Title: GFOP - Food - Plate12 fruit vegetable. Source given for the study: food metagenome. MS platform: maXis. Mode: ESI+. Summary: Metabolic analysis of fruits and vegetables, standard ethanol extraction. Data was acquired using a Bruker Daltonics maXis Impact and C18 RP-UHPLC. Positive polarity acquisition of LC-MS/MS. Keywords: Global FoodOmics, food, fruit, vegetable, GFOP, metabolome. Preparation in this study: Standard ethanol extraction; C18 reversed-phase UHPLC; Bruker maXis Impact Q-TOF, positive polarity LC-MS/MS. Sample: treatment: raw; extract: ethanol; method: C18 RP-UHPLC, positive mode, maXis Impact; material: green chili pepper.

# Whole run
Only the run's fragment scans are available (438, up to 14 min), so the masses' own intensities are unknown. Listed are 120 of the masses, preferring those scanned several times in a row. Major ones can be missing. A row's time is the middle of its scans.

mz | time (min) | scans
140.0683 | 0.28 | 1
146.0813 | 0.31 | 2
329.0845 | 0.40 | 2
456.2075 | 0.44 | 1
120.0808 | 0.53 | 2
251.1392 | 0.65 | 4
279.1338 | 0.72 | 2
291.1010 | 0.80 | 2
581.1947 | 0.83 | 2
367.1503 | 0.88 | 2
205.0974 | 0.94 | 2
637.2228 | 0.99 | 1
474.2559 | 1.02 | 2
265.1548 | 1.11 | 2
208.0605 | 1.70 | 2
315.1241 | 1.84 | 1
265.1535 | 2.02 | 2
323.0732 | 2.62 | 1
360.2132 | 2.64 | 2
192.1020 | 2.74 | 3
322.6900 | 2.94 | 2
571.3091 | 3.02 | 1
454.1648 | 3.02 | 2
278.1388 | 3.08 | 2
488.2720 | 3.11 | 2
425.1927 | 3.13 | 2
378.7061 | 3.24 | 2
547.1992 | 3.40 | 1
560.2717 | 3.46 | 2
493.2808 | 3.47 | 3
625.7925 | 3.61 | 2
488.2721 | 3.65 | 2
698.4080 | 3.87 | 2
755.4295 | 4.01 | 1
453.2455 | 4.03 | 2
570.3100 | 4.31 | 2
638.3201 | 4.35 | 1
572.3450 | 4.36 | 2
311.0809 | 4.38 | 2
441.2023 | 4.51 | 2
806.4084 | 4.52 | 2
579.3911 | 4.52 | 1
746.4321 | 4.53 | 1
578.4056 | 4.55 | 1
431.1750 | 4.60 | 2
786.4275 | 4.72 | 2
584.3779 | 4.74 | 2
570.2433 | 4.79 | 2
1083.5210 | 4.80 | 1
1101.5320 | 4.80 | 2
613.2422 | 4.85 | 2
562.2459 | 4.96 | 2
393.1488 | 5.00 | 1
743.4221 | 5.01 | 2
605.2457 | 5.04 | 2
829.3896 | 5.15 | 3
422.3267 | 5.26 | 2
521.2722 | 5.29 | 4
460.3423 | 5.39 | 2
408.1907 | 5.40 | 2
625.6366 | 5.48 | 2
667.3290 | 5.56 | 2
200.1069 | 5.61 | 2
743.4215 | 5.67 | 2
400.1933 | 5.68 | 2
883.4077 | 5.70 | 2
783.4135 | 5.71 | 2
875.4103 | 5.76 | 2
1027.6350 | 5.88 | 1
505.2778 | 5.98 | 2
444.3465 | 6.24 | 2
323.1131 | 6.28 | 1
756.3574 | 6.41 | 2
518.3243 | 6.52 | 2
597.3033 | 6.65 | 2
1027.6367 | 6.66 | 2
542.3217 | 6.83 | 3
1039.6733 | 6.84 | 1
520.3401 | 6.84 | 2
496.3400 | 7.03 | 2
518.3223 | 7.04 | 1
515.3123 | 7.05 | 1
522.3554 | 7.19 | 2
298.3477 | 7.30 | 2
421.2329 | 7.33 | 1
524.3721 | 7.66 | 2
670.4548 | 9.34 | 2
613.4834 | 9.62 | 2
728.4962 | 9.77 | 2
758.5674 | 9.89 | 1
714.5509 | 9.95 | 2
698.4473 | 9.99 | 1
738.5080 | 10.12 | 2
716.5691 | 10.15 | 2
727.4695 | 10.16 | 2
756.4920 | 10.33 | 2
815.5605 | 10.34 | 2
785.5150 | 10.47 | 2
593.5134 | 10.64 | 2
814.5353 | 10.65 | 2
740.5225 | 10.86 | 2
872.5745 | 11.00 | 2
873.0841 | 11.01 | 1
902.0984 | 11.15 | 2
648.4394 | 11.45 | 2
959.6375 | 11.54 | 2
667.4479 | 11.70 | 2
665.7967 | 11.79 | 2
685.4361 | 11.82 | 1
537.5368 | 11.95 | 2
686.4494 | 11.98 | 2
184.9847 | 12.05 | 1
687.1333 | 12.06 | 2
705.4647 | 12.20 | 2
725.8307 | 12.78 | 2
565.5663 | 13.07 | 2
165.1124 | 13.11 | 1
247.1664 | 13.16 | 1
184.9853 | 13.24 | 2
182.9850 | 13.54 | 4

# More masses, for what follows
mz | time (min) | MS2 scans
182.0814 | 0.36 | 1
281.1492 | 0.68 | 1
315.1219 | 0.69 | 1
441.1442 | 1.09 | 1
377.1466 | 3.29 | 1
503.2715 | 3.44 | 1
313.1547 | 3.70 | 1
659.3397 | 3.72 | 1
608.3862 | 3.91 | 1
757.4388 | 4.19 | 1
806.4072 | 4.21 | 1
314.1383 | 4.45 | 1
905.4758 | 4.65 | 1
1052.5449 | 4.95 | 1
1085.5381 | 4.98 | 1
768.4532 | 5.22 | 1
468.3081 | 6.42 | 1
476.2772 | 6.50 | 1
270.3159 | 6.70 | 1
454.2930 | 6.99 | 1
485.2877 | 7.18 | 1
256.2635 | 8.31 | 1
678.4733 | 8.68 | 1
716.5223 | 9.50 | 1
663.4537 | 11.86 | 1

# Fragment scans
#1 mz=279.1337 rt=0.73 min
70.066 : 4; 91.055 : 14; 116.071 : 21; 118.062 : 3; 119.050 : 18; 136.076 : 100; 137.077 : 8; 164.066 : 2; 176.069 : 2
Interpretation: [M+H]+, C14H18N2O4, NC(Cc1ccc(O)cc1)C(=O)N1CCCC1C(=O)O, tyrosyl-proline [level 2].
Peaks:
  m/z 136.076 C8H10NO+ tyrosine immonium
  m/z 119.050 C8H7O+
  m/z 116.071 C5H10NO2+ (piece *N1CCCC1C(=O)O)
  m/z 91.055 C7H7+ benzyl/tropylium
  m/z 70.066 C4H8N+ pyrrolinium (proline/pyrrolidine immonium)

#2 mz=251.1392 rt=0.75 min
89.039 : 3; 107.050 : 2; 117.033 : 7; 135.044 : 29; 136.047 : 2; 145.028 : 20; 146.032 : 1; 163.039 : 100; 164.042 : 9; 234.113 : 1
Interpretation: [M+H]+ of C13H18N2O3, probably Caffeoyl putrescin, NCCCCNC(=O)C=Cc1ccc(O)c(O)c1. Class: Cinnamic acids and derivatives.
Peaks:
  m/z 163.039 C9H7O3+ caffeoyl acylium
  m/z 135.044 C8H7O2+ (piece *C=Cc1ccc(O)c(O)c1)
  m/z 117.033 C8H5O+
Ranked candidates for C13H18N2O3 [M+H]+:
  Caffeoyl putrescin, NCCCCNC(=O)C=Cc1ccc(O)c(O)c1: 0.88
  something else: 0.12

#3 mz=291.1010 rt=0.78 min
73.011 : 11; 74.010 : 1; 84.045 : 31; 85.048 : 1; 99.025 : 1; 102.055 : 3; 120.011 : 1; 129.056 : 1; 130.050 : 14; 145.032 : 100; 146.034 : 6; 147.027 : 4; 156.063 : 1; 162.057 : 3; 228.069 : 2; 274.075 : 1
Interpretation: Putatively Glutamyl-S-allylcysteine (C11H18N2O5S, [M+H]+): C=CCSCC(NC(=O)CCC(N)C(=O)O)C(=O)O. Belongs to Organic acids and derivatives / Carboxylic acids and derivatives.
Peaks:
  m/z 274.075 C11H16NO5S+ loss of NH3
  m/z 228.069 C10H14NO3S+ loss of CH5NO2
  m/z 162.057 C6H12NO2S+ (piece *NC(CSCC=C)C(=O)O)
  m/z 145.032 C6H9O2S+ (piece *C(CSCC=C)C(=O)O)
  m/z 130.050 C5H8NO3+ (piece *C(=O)CCC(N)C(=O)O)
  m/z 120.011 C3H6NO2S+
  m/z 84.045 C4H6NO+
  m/z 73.011 C3H5S+

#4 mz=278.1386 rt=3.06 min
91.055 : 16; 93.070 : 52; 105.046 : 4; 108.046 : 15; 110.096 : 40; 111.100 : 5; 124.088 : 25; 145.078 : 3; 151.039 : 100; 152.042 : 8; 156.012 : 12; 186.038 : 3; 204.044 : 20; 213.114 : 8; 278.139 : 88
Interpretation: [M+H]+ of C15H19NO4; best candidate, uncertain: Convolidine, COc1cc(C(=O)OC2CC3CCC(C2)N3)ccc1O.
Peaks:
  m/z 278.139 C15H20NO4+ (precursor)
  m/z 151.039 C8H7O3+
  m/z 110.096 C7H12N+
  m/z 93.070 C7H9+
  m/z 91.055 C7H7+
Ranked candidates for C15H19NO4 [M+H]+:
  Convolidine, COc1cc(C(=O)OC2CC3CCC(C2)N3)ccc1O: 0.57
  something else: 0.43

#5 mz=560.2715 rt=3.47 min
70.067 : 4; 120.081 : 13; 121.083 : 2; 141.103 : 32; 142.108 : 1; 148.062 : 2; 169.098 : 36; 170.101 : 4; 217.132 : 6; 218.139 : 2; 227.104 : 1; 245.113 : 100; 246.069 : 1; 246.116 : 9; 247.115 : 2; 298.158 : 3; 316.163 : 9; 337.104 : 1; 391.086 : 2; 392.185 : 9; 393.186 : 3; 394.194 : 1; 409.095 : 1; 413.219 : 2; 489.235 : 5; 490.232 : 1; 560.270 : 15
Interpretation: [M+H]+ of C27H37N5O8; probably CC(N)C(=O)N1CCCC1C(=O)NC(Cc1ccccc1)C(=O)N1CCCC1C(=O)NC(CCC(=O)O)C(=O)O or a near isomer. Class: Polypeptides.
Peaks:
  m/z 560.270 C27H38N5O8+ (precursor)
  m/z 489.235 C24H33N4O7+ loss of C3H5NO
  m/z 392.185 C24H26NO4+
  m/z 245.113 C10H17N2O5+
  m/z 169.098 C8H13N2O2+
  m/z 141.103 C7H13N2O+
  m/z 120.081 C8H10N+

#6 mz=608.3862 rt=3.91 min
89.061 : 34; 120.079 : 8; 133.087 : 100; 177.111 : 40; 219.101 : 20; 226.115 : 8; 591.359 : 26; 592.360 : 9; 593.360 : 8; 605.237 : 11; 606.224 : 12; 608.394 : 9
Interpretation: [M+NH4]+ of C26H54O14, probably HO-PEG13-OH, OCCOCCOCCOCCOCCOCCOCCOCCOCCOCCOCCOCCOCCO. This scan alone may not settle the call.
Peaks:
  m/z 591.359 C26H55O14+ loss of NH3
  m/z 219.101 C13H15O3+
  m/z 133.087 C6H13O3+ (piece *CCOCCOCCO)
Ranked candidates for C26H54O14 [M+NH4]+:
  HO-PEG13-OH, OCCOCCOCCOCCOCCOCCOCCOCCOCCOCCOCCOCCOCCO: 0.80
  something else: 0.20

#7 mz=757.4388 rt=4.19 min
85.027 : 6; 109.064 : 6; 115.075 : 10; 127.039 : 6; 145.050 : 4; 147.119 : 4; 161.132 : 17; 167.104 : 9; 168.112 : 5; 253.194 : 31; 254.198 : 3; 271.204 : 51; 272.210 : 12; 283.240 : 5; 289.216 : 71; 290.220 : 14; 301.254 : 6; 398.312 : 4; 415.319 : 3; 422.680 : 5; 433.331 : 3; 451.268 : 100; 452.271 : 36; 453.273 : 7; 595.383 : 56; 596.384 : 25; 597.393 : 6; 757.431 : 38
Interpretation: [M+H]+ of C39H64O14; a weak lead is CC1CCC2(OC1)OC1CC3C4CC(OC5OC(CO)C(OC6OC(CO)C(O)C(O)C6O)C(O)C5O)C5CC(O)CCC5(C)C4CCC3(C)C1C2C or something close to it. Class: Steroids and steroid derivatives.
Peaks:
  m/z 757.431 C39H65O14+ (precursor)
  m/z 595.383 C33H55O9+
  m/z 451.268 C25H39O7+
  m/z 289.216 C19H29O2+
  m/z 253.194 C19H25+
  m/z 161.132 C12H17+
  m/z 127.039 C6H7O3+
  m/z 115.075 C6H11O2+
  m/z 109.064 C7H9O+
  m/z 85.027 C4H5O2+

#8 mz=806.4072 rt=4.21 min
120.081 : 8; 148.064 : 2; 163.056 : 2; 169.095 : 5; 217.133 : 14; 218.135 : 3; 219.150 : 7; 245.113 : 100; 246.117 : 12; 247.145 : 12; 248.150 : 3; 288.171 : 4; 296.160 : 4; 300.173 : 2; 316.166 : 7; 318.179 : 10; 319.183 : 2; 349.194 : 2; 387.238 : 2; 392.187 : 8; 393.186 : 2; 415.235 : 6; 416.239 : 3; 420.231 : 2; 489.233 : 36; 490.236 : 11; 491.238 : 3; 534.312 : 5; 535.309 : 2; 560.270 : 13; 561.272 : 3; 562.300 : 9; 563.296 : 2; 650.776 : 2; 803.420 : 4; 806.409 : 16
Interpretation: [M+H]+ of C41H55N7O10; a weak lead is CC(NC(=O)C(NC(=O)C(N)Cc1ccccc1)C(C)C)C(=O)N1CCCC1C(=O)NC(Cc1ccccc1)C(=O)N1CCCC1C(=O)NC(CCC(=O)O)C(=O)O or something close to it. Class: Carboxylic acids and derivatives.
Peaks:
  m/z 806.409 C41H56N7O10+ (precursor)
  m/z 560.270 C27H38N5O8+
  m/z 415.235 C22H31N4O4+
  m/z 316.166 C17H22N3O3+
  m/z 296.160 C14H22N3O4+
  m/z 288.171 C16H22N3O2+
  m/z 247.145 C14H19N2O2+
  m/z 245.113 C10H17N2O5+
  m/z 217.133 C13H17N2O+
  m/z 120.081 C8H10N+

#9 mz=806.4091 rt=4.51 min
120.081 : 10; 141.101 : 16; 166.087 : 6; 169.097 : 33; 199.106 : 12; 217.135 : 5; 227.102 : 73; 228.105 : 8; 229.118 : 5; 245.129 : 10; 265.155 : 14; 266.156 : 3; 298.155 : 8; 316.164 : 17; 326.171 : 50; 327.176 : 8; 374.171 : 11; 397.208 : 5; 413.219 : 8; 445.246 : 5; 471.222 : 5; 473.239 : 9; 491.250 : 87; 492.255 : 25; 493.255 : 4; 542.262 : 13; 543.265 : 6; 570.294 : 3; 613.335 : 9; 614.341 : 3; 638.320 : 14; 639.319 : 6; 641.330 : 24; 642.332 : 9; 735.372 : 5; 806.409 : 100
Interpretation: [M+H]+ of C41H55N7O10; probably CC(N)C(=O)N1CCCC1C(=O)NC(Cc1ccccc1)C(=O)N1CCCC1C(=O)NC(CCC(=O)O)C(=O)NC(C(=O)NC(Cc1ccccc1)C(=O)O)C(C)C or a near isomer. Class: Carboxylic acids and derivatives.
Peaks:
  m/z 806.409 C41H56N7O10+ (precursor)
  m/z 735.372 C38H51N6O9+ loss of C3H5NO
  m/z 542.262 C27H36N5O7+
  m/z 491.250 C24H35N4O7+
  m/z 413.219 C22H29N4O4+
  m/z 374.171 C19H24N3O5+
  m/z 316.164 C15H20N6O2+•
  m/z 298.155 C17H20N3O2+
  m/z 265.155 C14H21N2O3+
  m/z 245.129 C14H17N2O2+
  m/z 229.118 C10H17N2O4+
  m/z 227.102 C10H15N2O4+
  m/z 199.106 C7H13N5O2+•
  m/z 169.097 C8H13N2O2+
  m/z 166.087 C9H12NO2+
  m/z 120.081 C8H10N+

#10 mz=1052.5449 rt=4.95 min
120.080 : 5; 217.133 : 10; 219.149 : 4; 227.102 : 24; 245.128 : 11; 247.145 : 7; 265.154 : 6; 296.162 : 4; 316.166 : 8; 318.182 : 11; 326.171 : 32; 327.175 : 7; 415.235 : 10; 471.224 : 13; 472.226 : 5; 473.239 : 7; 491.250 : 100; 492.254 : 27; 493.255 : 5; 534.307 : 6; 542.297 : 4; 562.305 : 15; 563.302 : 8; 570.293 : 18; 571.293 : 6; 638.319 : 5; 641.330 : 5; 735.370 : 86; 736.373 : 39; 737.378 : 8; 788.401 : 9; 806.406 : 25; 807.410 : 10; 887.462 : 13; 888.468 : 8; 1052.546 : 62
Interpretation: [M+H]+ of C55H73N9O12; a weak lead is CC(NC(=O)C(NC(=O)C(N)Cc1ccccc1)C(C)C)C(=O)N1CCCC1C(=O)NC(Cc1ccccc1)C(=O)N1CCCC1C(=O)NC(CCC(=O)O)C(=O)NC(C(=O)NC(Cc1ccccc1)C(=O)O)C(C)C or something close to it.
Peaks:
  m/z 1052.546 C55H74N9O12+ (precursor)
  m/z 887.462 C53H59N8O5+
  m/z 326.171 C15H24N3O5+
  m/z 316.166 C17H22N3O3+
  m/z 296.162 C15H18N7+
  m/z 265.154 C14H21N2O3+
  m/z 245.128 C14H17N2O2+
  m/z 227.102 C10H15N2O4+
  m/z 217.133 C13H17N2O+
  m/z 120.080 C8H10N+

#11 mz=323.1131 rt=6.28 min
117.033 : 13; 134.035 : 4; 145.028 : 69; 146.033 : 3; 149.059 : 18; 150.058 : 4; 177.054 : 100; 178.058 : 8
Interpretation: [M+H-H2O]+ of C16H20O8; a weak lead is COc1cc(C=CC(=O)OC2C(C)OC(O)C(O)C2O)ccc1O or something close to it.
Peaks:
  m/z 177.054 C10H9O3+
  m/z 149.059 C9H9O2+
  m/z 145.028 C9H5O2+
  m/z 117.033 C8H5O+
Ranked candidates for C16H20O8 [M+H-H2O]+:
  COc1cc(C=CC(=O)OC2C(C)OC(O)C(O)C2O)ccc1O: 0.23
  COc1cc(C=CC(=O)OC2C(O)C(C)OC(O)C2O)ccc1O: 0.06
  COc1cc(C=CC(=O)OC2C(O)OC(C)C(O)C2O)ccc1O: 0.06
  something else: 0.65

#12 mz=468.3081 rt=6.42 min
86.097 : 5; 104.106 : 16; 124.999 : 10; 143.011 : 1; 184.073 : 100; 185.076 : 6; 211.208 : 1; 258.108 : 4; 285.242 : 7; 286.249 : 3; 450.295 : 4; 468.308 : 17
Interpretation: Fragments are those of a lysophosphatidylcholine. Mass fits LPC 14:0, C22H46NO7P, as [M+H]+. Branching and the place of the chain on the backbone are not determined.
Peaks:
  m/z 468.308 C22H47NO7P+ (precursor)
  m/z 285.242 C17H33O3+
  m/z 184.073 C5H15NO4P+
  m/z 124.999 C2H6O4P+
  m/z 104.106 C5H14NO+
  m/z 86.097 C5H12N+

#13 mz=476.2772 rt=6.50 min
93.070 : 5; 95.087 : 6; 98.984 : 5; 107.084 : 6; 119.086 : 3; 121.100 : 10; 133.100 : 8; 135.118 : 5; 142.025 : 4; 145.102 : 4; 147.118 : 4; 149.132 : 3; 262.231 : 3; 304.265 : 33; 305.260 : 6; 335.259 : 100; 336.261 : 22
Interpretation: Fragments are those of a lysophosphatidylethanolamine. Mass fits LPE 18:3, C23H42NO7P, as [M+H]+.
Peaks:
  m/z 335.259 C21H35O3+
  m/z 145.102 C11H13+
  m/z 135.118 C10H15+
  m/z 98.984 H4O4P+
  m/z 93.070 C7H9+

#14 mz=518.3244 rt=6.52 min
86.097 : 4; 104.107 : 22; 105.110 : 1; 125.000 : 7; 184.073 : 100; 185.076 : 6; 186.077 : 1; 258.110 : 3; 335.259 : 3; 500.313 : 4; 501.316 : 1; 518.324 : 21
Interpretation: Lipid: LPC 18:3 (C26H48NO7P, [M+H]+).
Peaks:
  m/z 518.324 C26H49NO7P+ (precursor)
  m/z 500.313 C26H47NO6P+ loss of H2O
  m/z 184.073 C5H15NO4P+
  m/z 125.000 C2H6O4P+
  m/z 104.107 C5H14NO+
  m/z 86.097 C5H12N+

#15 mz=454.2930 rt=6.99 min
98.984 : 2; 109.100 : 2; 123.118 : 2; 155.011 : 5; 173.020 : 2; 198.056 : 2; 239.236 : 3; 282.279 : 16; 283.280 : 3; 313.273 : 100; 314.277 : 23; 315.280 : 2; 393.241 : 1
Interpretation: LPE 16:0, C21H44NO7P, [M+H]+; lysophosphatidylethanolamine by its class-specific fragments.
Peaks:
  m/z 313.273 C19H37O3+
  m/z 282.279 C18H36NO+
  m/z 155.011 C3H8O5P+

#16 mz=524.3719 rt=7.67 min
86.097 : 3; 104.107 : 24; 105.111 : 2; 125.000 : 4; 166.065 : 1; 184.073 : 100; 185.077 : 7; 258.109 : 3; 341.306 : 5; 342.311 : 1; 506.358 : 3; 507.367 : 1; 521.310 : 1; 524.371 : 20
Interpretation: LPC 18:0, C26H54NO7P, [M+H]+; lysophosphatidylcholine by its class-specific fragments.
Peaks:
  m/z 524.371 C26H55NO7P+ (precursor)
  m/z 341.306 C21H41O3+
  m/z 184.073 C5H15NO4P+
  m/z 104.107 C5H14NO+

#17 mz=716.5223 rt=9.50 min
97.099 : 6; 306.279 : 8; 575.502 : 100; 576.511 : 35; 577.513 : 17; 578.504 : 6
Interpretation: Fragments are those of a phosphatidylethanolamine. Mass fits PE 34:2, C39H74NO8P, as [M+H]+. Sum composition; the individual chains are not resolved.
Peaks:
  m/z 576.511 C33H71NO4P+
  m/z 575.502 C37H67O4+
  m/z 306.279 C20H36NO+

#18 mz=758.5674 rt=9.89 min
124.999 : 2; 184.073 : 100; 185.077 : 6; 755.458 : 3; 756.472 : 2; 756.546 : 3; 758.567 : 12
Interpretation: phosphatidylcholine; PC 34:2; C42H80NO8P; [M+H]+.
Peaks:
  m/z 758.567 C42H81NO8P+ (precursor)
  m/z 184.073 C5H15NO4P+

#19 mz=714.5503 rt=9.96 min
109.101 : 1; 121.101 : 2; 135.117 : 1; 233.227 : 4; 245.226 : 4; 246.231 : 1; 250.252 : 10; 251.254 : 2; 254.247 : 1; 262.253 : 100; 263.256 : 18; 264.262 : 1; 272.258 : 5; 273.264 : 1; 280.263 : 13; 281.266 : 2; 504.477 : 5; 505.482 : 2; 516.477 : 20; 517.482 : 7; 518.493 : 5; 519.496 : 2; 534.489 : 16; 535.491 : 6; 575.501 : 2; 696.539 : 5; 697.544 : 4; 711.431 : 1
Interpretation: Tentatively the lipid HexCer 34:2;O3 (C40H75NO9, [M+H]+).
Peaks:
  m/z 696.539 C40H74NO8+ loss of H2O
  m/z 534.489 C34H64NO3+
  m/z 518.493 C34H64NO2+
  m/z 516.477 C34H62NO2+
  m/z 504.477 C33H62NO2+
  m/z 280.263 C18H34NO+
  m/z 272.258 C16H34NO2+
  m/z 262.253 C18H32N+
  m/z 250.252 C17H32N+
  m/z 245.226 C18H29+
  m/z 233.227 C17H29+

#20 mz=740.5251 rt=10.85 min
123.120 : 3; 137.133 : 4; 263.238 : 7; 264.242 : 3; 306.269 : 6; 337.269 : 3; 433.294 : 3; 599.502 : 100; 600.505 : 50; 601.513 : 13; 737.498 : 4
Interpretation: PE 36:4, C41H74NO8P, [M+H]+; phosphatidylethanolamine by its class-specific fragments.
Peaks:
  m/z 599.502 C39H67O4+

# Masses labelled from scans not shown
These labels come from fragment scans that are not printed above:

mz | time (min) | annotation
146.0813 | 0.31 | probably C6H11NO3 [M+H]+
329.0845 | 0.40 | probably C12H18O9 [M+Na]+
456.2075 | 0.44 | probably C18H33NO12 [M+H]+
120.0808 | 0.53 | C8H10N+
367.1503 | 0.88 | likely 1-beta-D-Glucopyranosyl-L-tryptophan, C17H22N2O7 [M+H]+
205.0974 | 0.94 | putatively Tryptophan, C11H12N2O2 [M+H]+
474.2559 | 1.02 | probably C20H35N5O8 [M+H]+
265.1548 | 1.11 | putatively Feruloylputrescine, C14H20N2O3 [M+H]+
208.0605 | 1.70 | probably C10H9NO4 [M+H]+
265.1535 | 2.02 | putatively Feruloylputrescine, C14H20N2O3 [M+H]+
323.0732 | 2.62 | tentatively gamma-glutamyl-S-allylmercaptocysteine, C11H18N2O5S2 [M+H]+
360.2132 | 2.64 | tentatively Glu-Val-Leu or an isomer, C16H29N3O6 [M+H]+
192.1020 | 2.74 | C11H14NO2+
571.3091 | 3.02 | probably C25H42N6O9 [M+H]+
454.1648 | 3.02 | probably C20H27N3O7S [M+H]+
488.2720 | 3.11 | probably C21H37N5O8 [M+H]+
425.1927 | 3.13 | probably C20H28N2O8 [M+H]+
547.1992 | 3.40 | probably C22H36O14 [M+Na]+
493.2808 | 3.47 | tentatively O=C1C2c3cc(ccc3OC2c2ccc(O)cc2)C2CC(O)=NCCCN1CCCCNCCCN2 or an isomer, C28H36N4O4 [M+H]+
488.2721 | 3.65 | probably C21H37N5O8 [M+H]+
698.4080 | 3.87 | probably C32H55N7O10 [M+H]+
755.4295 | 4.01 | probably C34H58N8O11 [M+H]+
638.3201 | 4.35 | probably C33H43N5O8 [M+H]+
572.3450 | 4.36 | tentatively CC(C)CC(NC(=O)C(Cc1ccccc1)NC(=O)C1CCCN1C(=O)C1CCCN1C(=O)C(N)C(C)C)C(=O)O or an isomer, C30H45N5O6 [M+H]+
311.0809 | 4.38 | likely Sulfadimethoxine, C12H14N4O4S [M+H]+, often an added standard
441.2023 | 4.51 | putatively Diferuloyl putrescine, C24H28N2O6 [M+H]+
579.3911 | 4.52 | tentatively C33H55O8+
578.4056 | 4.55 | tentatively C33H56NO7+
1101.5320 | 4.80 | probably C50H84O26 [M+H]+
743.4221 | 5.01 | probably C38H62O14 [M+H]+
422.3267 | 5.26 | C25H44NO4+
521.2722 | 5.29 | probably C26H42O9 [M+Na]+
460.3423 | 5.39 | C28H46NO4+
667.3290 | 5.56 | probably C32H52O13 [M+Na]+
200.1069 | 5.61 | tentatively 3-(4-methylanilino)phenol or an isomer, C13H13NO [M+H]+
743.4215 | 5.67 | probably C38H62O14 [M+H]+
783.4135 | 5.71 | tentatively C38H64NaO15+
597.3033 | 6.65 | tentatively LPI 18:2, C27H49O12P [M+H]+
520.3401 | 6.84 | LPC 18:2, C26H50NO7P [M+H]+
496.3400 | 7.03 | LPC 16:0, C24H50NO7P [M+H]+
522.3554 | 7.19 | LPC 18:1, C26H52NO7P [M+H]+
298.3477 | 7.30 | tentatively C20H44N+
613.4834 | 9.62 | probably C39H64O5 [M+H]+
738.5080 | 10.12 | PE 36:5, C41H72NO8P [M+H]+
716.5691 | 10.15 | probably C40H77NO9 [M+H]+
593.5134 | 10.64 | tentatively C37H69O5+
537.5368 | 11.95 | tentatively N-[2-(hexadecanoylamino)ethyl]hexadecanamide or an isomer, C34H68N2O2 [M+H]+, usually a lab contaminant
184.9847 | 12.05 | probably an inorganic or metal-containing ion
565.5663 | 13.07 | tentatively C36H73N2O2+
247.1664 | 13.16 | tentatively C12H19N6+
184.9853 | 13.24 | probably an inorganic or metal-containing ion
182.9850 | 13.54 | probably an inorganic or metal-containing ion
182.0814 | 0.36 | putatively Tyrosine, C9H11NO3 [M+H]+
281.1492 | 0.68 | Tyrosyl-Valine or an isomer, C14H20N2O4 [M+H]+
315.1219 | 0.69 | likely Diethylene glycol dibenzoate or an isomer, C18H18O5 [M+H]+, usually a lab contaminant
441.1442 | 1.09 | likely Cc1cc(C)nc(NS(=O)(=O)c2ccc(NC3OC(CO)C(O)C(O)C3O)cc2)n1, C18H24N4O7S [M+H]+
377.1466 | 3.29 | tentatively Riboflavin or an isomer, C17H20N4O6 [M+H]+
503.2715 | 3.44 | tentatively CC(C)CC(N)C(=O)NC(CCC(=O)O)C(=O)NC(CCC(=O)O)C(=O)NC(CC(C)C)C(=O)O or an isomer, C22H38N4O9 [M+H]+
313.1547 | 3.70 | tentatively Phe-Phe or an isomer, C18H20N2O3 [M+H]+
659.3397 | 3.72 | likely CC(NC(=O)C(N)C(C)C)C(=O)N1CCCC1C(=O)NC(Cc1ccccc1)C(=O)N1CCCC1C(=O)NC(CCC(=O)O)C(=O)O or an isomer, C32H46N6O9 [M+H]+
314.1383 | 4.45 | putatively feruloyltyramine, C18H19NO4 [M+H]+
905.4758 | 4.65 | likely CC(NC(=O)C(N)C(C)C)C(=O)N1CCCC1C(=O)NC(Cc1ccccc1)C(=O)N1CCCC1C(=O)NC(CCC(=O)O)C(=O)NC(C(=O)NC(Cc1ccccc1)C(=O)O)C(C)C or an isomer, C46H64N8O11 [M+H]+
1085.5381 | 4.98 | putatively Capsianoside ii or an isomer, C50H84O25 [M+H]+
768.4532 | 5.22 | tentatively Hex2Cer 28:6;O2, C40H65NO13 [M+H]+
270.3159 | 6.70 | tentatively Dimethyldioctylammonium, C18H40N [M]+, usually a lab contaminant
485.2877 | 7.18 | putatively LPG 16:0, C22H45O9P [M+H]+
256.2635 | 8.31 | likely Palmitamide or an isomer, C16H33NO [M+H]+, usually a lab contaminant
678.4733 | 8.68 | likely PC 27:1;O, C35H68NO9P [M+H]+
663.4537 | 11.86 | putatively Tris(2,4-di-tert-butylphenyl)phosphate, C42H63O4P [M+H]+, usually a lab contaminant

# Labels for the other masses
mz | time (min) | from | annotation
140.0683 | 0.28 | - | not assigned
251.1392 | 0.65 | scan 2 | likely Caffeoyl putrescin, C13H18N2O3 [M+H]+
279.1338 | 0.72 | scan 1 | putatively tyrosyl-proline, C14H18N2O4 [M+H]+
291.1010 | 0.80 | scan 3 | putatively Glutamyl-S-allylcysteine, C11H18N2O5S [M+H]+
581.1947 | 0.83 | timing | probably [2M+H]+ of the molecule that gives 291.1010 (putatively Glutamyl-S-allylcysteine)
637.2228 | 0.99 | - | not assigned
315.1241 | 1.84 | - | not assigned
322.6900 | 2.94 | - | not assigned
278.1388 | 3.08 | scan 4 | tentatively Convolidine, C15H19NO4 [M+H]+
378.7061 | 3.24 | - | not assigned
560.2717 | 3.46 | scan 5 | likely CC(N)C(=O)N1CCCC1C(=O)NC(Cc1ccccc1)C(=O)N1CCCC1C(=O)NC(CCC(=O)O)C(=O)O or an isomer, C27H37N5O8 [M+H]+
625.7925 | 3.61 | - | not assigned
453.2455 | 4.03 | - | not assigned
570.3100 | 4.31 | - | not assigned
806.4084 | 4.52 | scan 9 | likely CC(N)C(=O)N1CCCC1C(=O)NC(Cc1ccccc1)C(=O)N1CCCC1C(=O)NC(CCC(=O)O)C(=O)NC(C(=O)NC(Cc1ccccc1)C(=O)O)C(C)C or an isomer, C41H55N7O10 [M+H]+
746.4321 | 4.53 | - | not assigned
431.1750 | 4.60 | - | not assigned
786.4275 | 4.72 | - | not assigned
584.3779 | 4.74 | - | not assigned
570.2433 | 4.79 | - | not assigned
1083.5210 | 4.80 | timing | probably [M+H-H2O]+ of the molecule that gives 1101.5320 (C50H84O26)
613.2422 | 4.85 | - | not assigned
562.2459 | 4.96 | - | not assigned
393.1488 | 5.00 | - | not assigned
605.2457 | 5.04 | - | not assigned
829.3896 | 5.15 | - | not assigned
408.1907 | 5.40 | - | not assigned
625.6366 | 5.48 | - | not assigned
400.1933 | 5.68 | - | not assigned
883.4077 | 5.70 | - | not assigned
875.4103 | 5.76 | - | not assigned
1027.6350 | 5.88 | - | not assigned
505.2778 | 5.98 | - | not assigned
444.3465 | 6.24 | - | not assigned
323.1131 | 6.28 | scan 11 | tentatively COc1cc(C=CC(=O)OC2C(C)OC(O)C(O)C2O)ccc1O or an isomer, C16H20O8 [M+H-H2O]+
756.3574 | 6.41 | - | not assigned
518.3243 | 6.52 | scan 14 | LPC 18:3, C26H48NO7P [M+H]+
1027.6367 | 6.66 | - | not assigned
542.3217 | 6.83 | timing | probably [M+Na]+ of the molecule that gives 520.3401 (LPC 18:2)
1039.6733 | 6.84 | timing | probably [2M+H]+ of the molecule that gives 520.3401 (LPC 18:2)
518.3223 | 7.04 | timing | probably [M+Na]+ of the molecule that gives 496.3400 (LPC 16:0)
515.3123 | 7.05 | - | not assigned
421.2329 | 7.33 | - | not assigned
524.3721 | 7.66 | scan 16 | LPC 18:0, C26H54NO7P [M+H]+
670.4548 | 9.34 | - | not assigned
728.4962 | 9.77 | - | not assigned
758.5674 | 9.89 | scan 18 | PC 34:2, C42H80NO8P [M+H]+
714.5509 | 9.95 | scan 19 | tentatively HexCer 34:2;O3, C40H75NO9 [M+H]+
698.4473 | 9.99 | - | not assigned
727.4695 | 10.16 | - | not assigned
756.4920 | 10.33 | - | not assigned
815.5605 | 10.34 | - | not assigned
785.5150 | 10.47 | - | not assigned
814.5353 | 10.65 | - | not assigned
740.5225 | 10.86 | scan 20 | PE 36:4, C41H74NO8P [M+H]+
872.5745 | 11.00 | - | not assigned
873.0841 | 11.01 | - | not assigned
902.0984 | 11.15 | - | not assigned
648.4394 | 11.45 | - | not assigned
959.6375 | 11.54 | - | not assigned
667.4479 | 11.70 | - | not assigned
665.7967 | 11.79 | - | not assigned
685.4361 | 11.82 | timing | probably [M+Na]+ of the molecule that gives 663.4537 (putatively Tris(2,4-di-tert-butylphenyl)phosphate), usually a lab contaminant
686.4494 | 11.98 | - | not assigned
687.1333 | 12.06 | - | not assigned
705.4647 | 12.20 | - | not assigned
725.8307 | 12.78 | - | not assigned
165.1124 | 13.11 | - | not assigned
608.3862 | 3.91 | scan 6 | likely HO-PEG13-OH, C26H54O14 [M+NH4]+, usually a lab contaminant
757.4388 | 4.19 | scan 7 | tentatively CC1CCC2(OC1)OC1CC3C4CC(OC5OC(CO)C(OC6OC(CO)C(O)C(O)C6O)C(O)C5O)C5CC(O)CCC5(C)C4CCC3(C)C1C2C or an isomer, C39H64O14 [M+H]+
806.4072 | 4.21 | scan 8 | tentatively CC(NC(=O)C(NC(=O)C(N)Cc1ccccc1)C(C)C)C(=O)N1CCCC1C(=O)NC(Cc1ccccc1)C(=O)N1CCCC1C(=O)NC(CCC(=O)O)C(=O)O or an isomer, C41H55N7O10 [M+H]+
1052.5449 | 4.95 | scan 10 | tentatively CC(NC(=O)C(NC(=O)C(N)Cc1ccccc1)C(C)C)C(=O)N1CCCC1C(=O)NC(Cc1ccccc1)C(=O)N1CCCC1C(=O)NC(CCC(=O)O)C(=O)NC(C(=O)NC(Cc1ccccc1)C(=O)O)C(C)C or an isomer, C55H73N9O12 [M+H]+
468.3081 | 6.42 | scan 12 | LPC 14:0, C22H46NO7P [M+H]+
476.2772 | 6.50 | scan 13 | LPE 18:3, C23H42NO7P [M+H]+
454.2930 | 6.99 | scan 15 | LPE 16:0, C21H44NO7P [M+H]+
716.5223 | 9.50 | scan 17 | PE 34:2, C39H74NO8P [M+H]+

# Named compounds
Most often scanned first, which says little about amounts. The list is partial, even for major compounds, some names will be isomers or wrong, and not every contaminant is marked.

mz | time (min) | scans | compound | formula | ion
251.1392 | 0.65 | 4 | likely Caffeoyl putrescin | C13H18N2O3 | [M+H]+
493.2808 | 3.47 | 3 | tentatively O=C1C2c3cc(ccc3OC2c2ccc(O)cc2)C2CC(O)=NCCCN1CCCCNCCCN2 or an isomer | C28H36N4O4 | [M+H]+
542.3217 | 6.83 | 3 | LPC 18:2 | C26H50NO7P | probably [M+Na]+
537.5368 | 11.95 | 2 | tentatively N-[2-(hexadecanoylamino)ethyl]hexadecanamide or an isomer, usually a lab contaminant | C34H68N2O2 | [M+H]+
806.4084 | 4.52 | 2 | likely CC(N)C(=O)N1CCCC1C(=O)NC(Cc1ccccc1)C(=O)N1CCCC1C(=O)NC(CCC(=O)O)C(=O)NC(C(=O)NC(Cc1ccccc1)C(=O)O)C(C)C or an isomer | C41H55N7O10 | [M+H]+
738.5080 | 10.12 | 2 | PE 36:5 | C41H72NO8P | [M+H]+
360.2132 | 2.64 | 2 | tentatively Glu-Val-Leu or an isomer | C16H29N3O6 | [M+H]+
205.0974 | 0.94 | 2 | putatively Tryptophan | C11H12N2O2 | [M+H]+
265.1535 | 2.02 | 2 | putatively Feruloylputrescine | C14H20N2O3 | [M+H]+
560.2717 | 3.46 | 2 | likely CC(N)C(=O)N1CCCC1C(=O)NC(Cc1ccccc1)C(=O)N1CCCC1C(=O)NC(CCC(=O)O)C(=O)O or an isomer | C27H37N5O8 | [M+H]+
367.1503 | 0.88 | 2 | likely 1-beta-D-Glucopyranosyl-L-tryptophan | C17H22N2O7 | [M+H]+
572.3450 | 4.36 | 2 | tentatively CC(C)CC(NC(=O)C(Cc1ccccc1)NC(=O)C1CCCN1C(=O)C1CCCN1C(=O)C(N)C(C)C)C(=O)O or an isomer | C30H45N5O6 | [M+H]+
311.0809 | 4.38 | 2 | likely Sulfadimethoxine, often an added standard | C12H14N4O4S | [M+H]+
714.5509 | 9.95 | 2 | tentatively HexCer 34:2;O3 | C40H75NO9 | [M+H]+
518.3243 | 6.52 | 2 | LPC 18:3 | C26H48NO7P | [M+H]+
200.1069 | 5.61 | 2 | tentatively 3-(4-methylanilino)phenol or an isomer | C13H13NO | [M+H]+
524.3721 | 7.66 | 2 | LPC 18:0 | C26H54NO7P | [M+H]+
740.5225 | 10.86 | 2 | PE 36:4 | C41H74NO8P | [M+H]+
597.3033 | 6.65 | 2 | tentatively LPI 18:2 | C27H49O12P | [M+H]+
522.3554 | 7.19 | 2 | LPC 18:1 | C26H52NO7P | [M+H]+
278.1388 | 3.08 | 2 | tentatively Convolidine | C15H19NO4 | [M+H]+
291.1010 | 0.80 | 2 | putatively Glutamyl-S-allylcysteine | C11H18N2O5S | [M+H]+
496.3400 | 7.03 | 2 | LPC 16:0 | C24H50NO7P | [M+H]+
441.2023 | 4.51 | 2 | putatively Diferuloyl putrescine | C24H28N2O6 | [M+H]+
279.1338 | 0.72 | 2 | putatively tyrosyl-proline | C14H18N2O4 | [M+H]+
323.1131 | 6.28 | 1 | tentatively COc1cc(C=CC(=O)OC2C(C)OC(O)C(O)C2O)ccc1O or an isomer | C16H20O8 | [M+H-H2O]+
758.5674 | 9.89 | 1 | PC 34:2 | C42H80NO8P | [M+H]+
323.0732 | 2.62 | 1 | tentatively gamma-glutamyl-S-allylmercaptocysteine | C11H18N2O5S2 | [M+H]+
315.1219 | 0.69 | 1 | likely Diethylene glycol dibenzoate or an isomer, usually a lab contaminant | C18H18O5 | [M+H]+
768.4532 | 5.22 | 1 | tentatively Hex2Cer 28:6;O2 | C40H65NO13 | [M+H]+
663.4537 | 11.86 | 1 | putatively Tris(2,4-di-tert-butylphenyl)phosphate, usually a lab contaminant | C42H63O4P | [M+H]+
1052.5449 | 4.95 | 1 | tentatively CC(NC(=O)C(NC(=O)C(N)Cc1ccccc1)C(C)C)C(=O)N1CCCC1C(=O)NC(Cc1ccccc1)C(=O)N1CCCC1C(=O)NC(CCC(=O)O)C(=O)NC(C(=O)NC(Cc1ccccc1)C(=O)O)C(C)C or an isomer | C55H73N9O12 | [M+H]+
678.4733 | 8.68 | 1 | likely PC 27:1;O | C35H68NO9P | [M+H]+
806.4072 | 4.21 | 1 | tentatively CC(NC(=O)C(NC(=O)C(N)Cc1ccccc1)C(C)C)C(=O)N1CCCC1C(=O)NC(Cc1ccccc1)C(=O)N1CCCC1C(=O)NC(CCC(=O)O)C(=O)O or an isomer | C41H55N7O10 | [M+H]+
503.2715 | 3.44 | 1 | tentatively CC(C)CC(N)C(=O)NC(CCC(=O)O)C(=O)NC(CCC(=O)O)C(=O)NC(CC(C)C)C(=O)O or an isomer | C22H38N4O9 | [M+H]+
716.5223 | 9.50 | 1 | PE 34:2 | C39H74NO8P | [M+H]+
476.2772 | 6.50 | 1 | LPE 18:3 | C23H42NO7P | [M+H]+
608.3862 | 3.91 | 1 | likely HO-PEG13-OH, usually a lab contaminant | C26H54O14 | [M+NH4]+
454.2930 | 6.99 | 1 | LPE 16:0 | C21H44NO7P | [M+H]+
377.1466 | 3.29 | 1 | tentatively Riboflavin or an isomer | C17H20N4O6 | [M+H]+
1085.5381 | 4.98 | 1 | putatively Capsianoside ii or an isomer | C50H84O25 | [M+H]+
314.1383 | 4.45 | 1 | putatively feruloyltyramine | C18H19NO4 | [M+H]+
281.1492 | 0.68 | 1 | Tyrosyl-Valine or an isomer | C14H20N2O4 | [M+H]+
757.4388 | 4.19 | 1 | tentatively CC1CCC2(OC1)OC1CC3C4CC(OC5OC(CO)C(OC6OC(CO)C(O)C(O)C6O)C(O)C5O)C5CC(O)CCC5(C)C4CCC3(C)C1C2C or an isomer | C39H64O14 | [M+H]+
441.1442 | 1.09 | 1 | likely Cc1cc(C)nc(NS(=O)(=O)c2ccc(NC3OC(CO)C(O)C(O)C3O)cc2)n1 | C18H24N4O7S | [M+H]+
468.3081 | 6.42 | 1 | LPC 14:0 | C22H46NO7P | [M+H]+
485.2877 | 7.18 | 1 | putatively LPG 16:0 | C22H45O9P | [M+H]+
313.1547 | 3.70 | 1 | tentatively Phe-Phe or an isomer | C18H20N2O3 | [M+H]+
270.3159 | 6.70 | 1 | tentatively Dimethyldioctylammonium, usually a lab contaminant | C18H40N | [M]+
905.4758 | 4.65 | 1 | likely CC(NC(=O)C(N)C(C)C)C(=O)N1CCCC1C(=O)NC(Cc1ccccc1)C(=O)N1CCCC1C(=O)NC(CCC(=O)O)C(=O)NC(C(=O)NC(Cc1ccccc1)C(=O)O)C(C)C or an isomer | C46H64N8O11 | [M+H]+
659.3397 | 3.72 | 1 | likely CC(NC(=O)C(N)C(C)C)C(=O)N1CCCC1C(=O)NC(Cc1ccccc1)C(=O)N1CCCC1C(=O)NC(CCC(=O)O)C(=O)O or an isomer | C32H46N6O9 | [M+H]+
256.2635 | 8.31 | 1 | likely Palmitamide or an isomer, usually a lab contaminant | C16H33NO | [M+H]+
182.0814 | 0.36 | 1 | putatively Tyrosine | C9H11NO3 | [M+H]+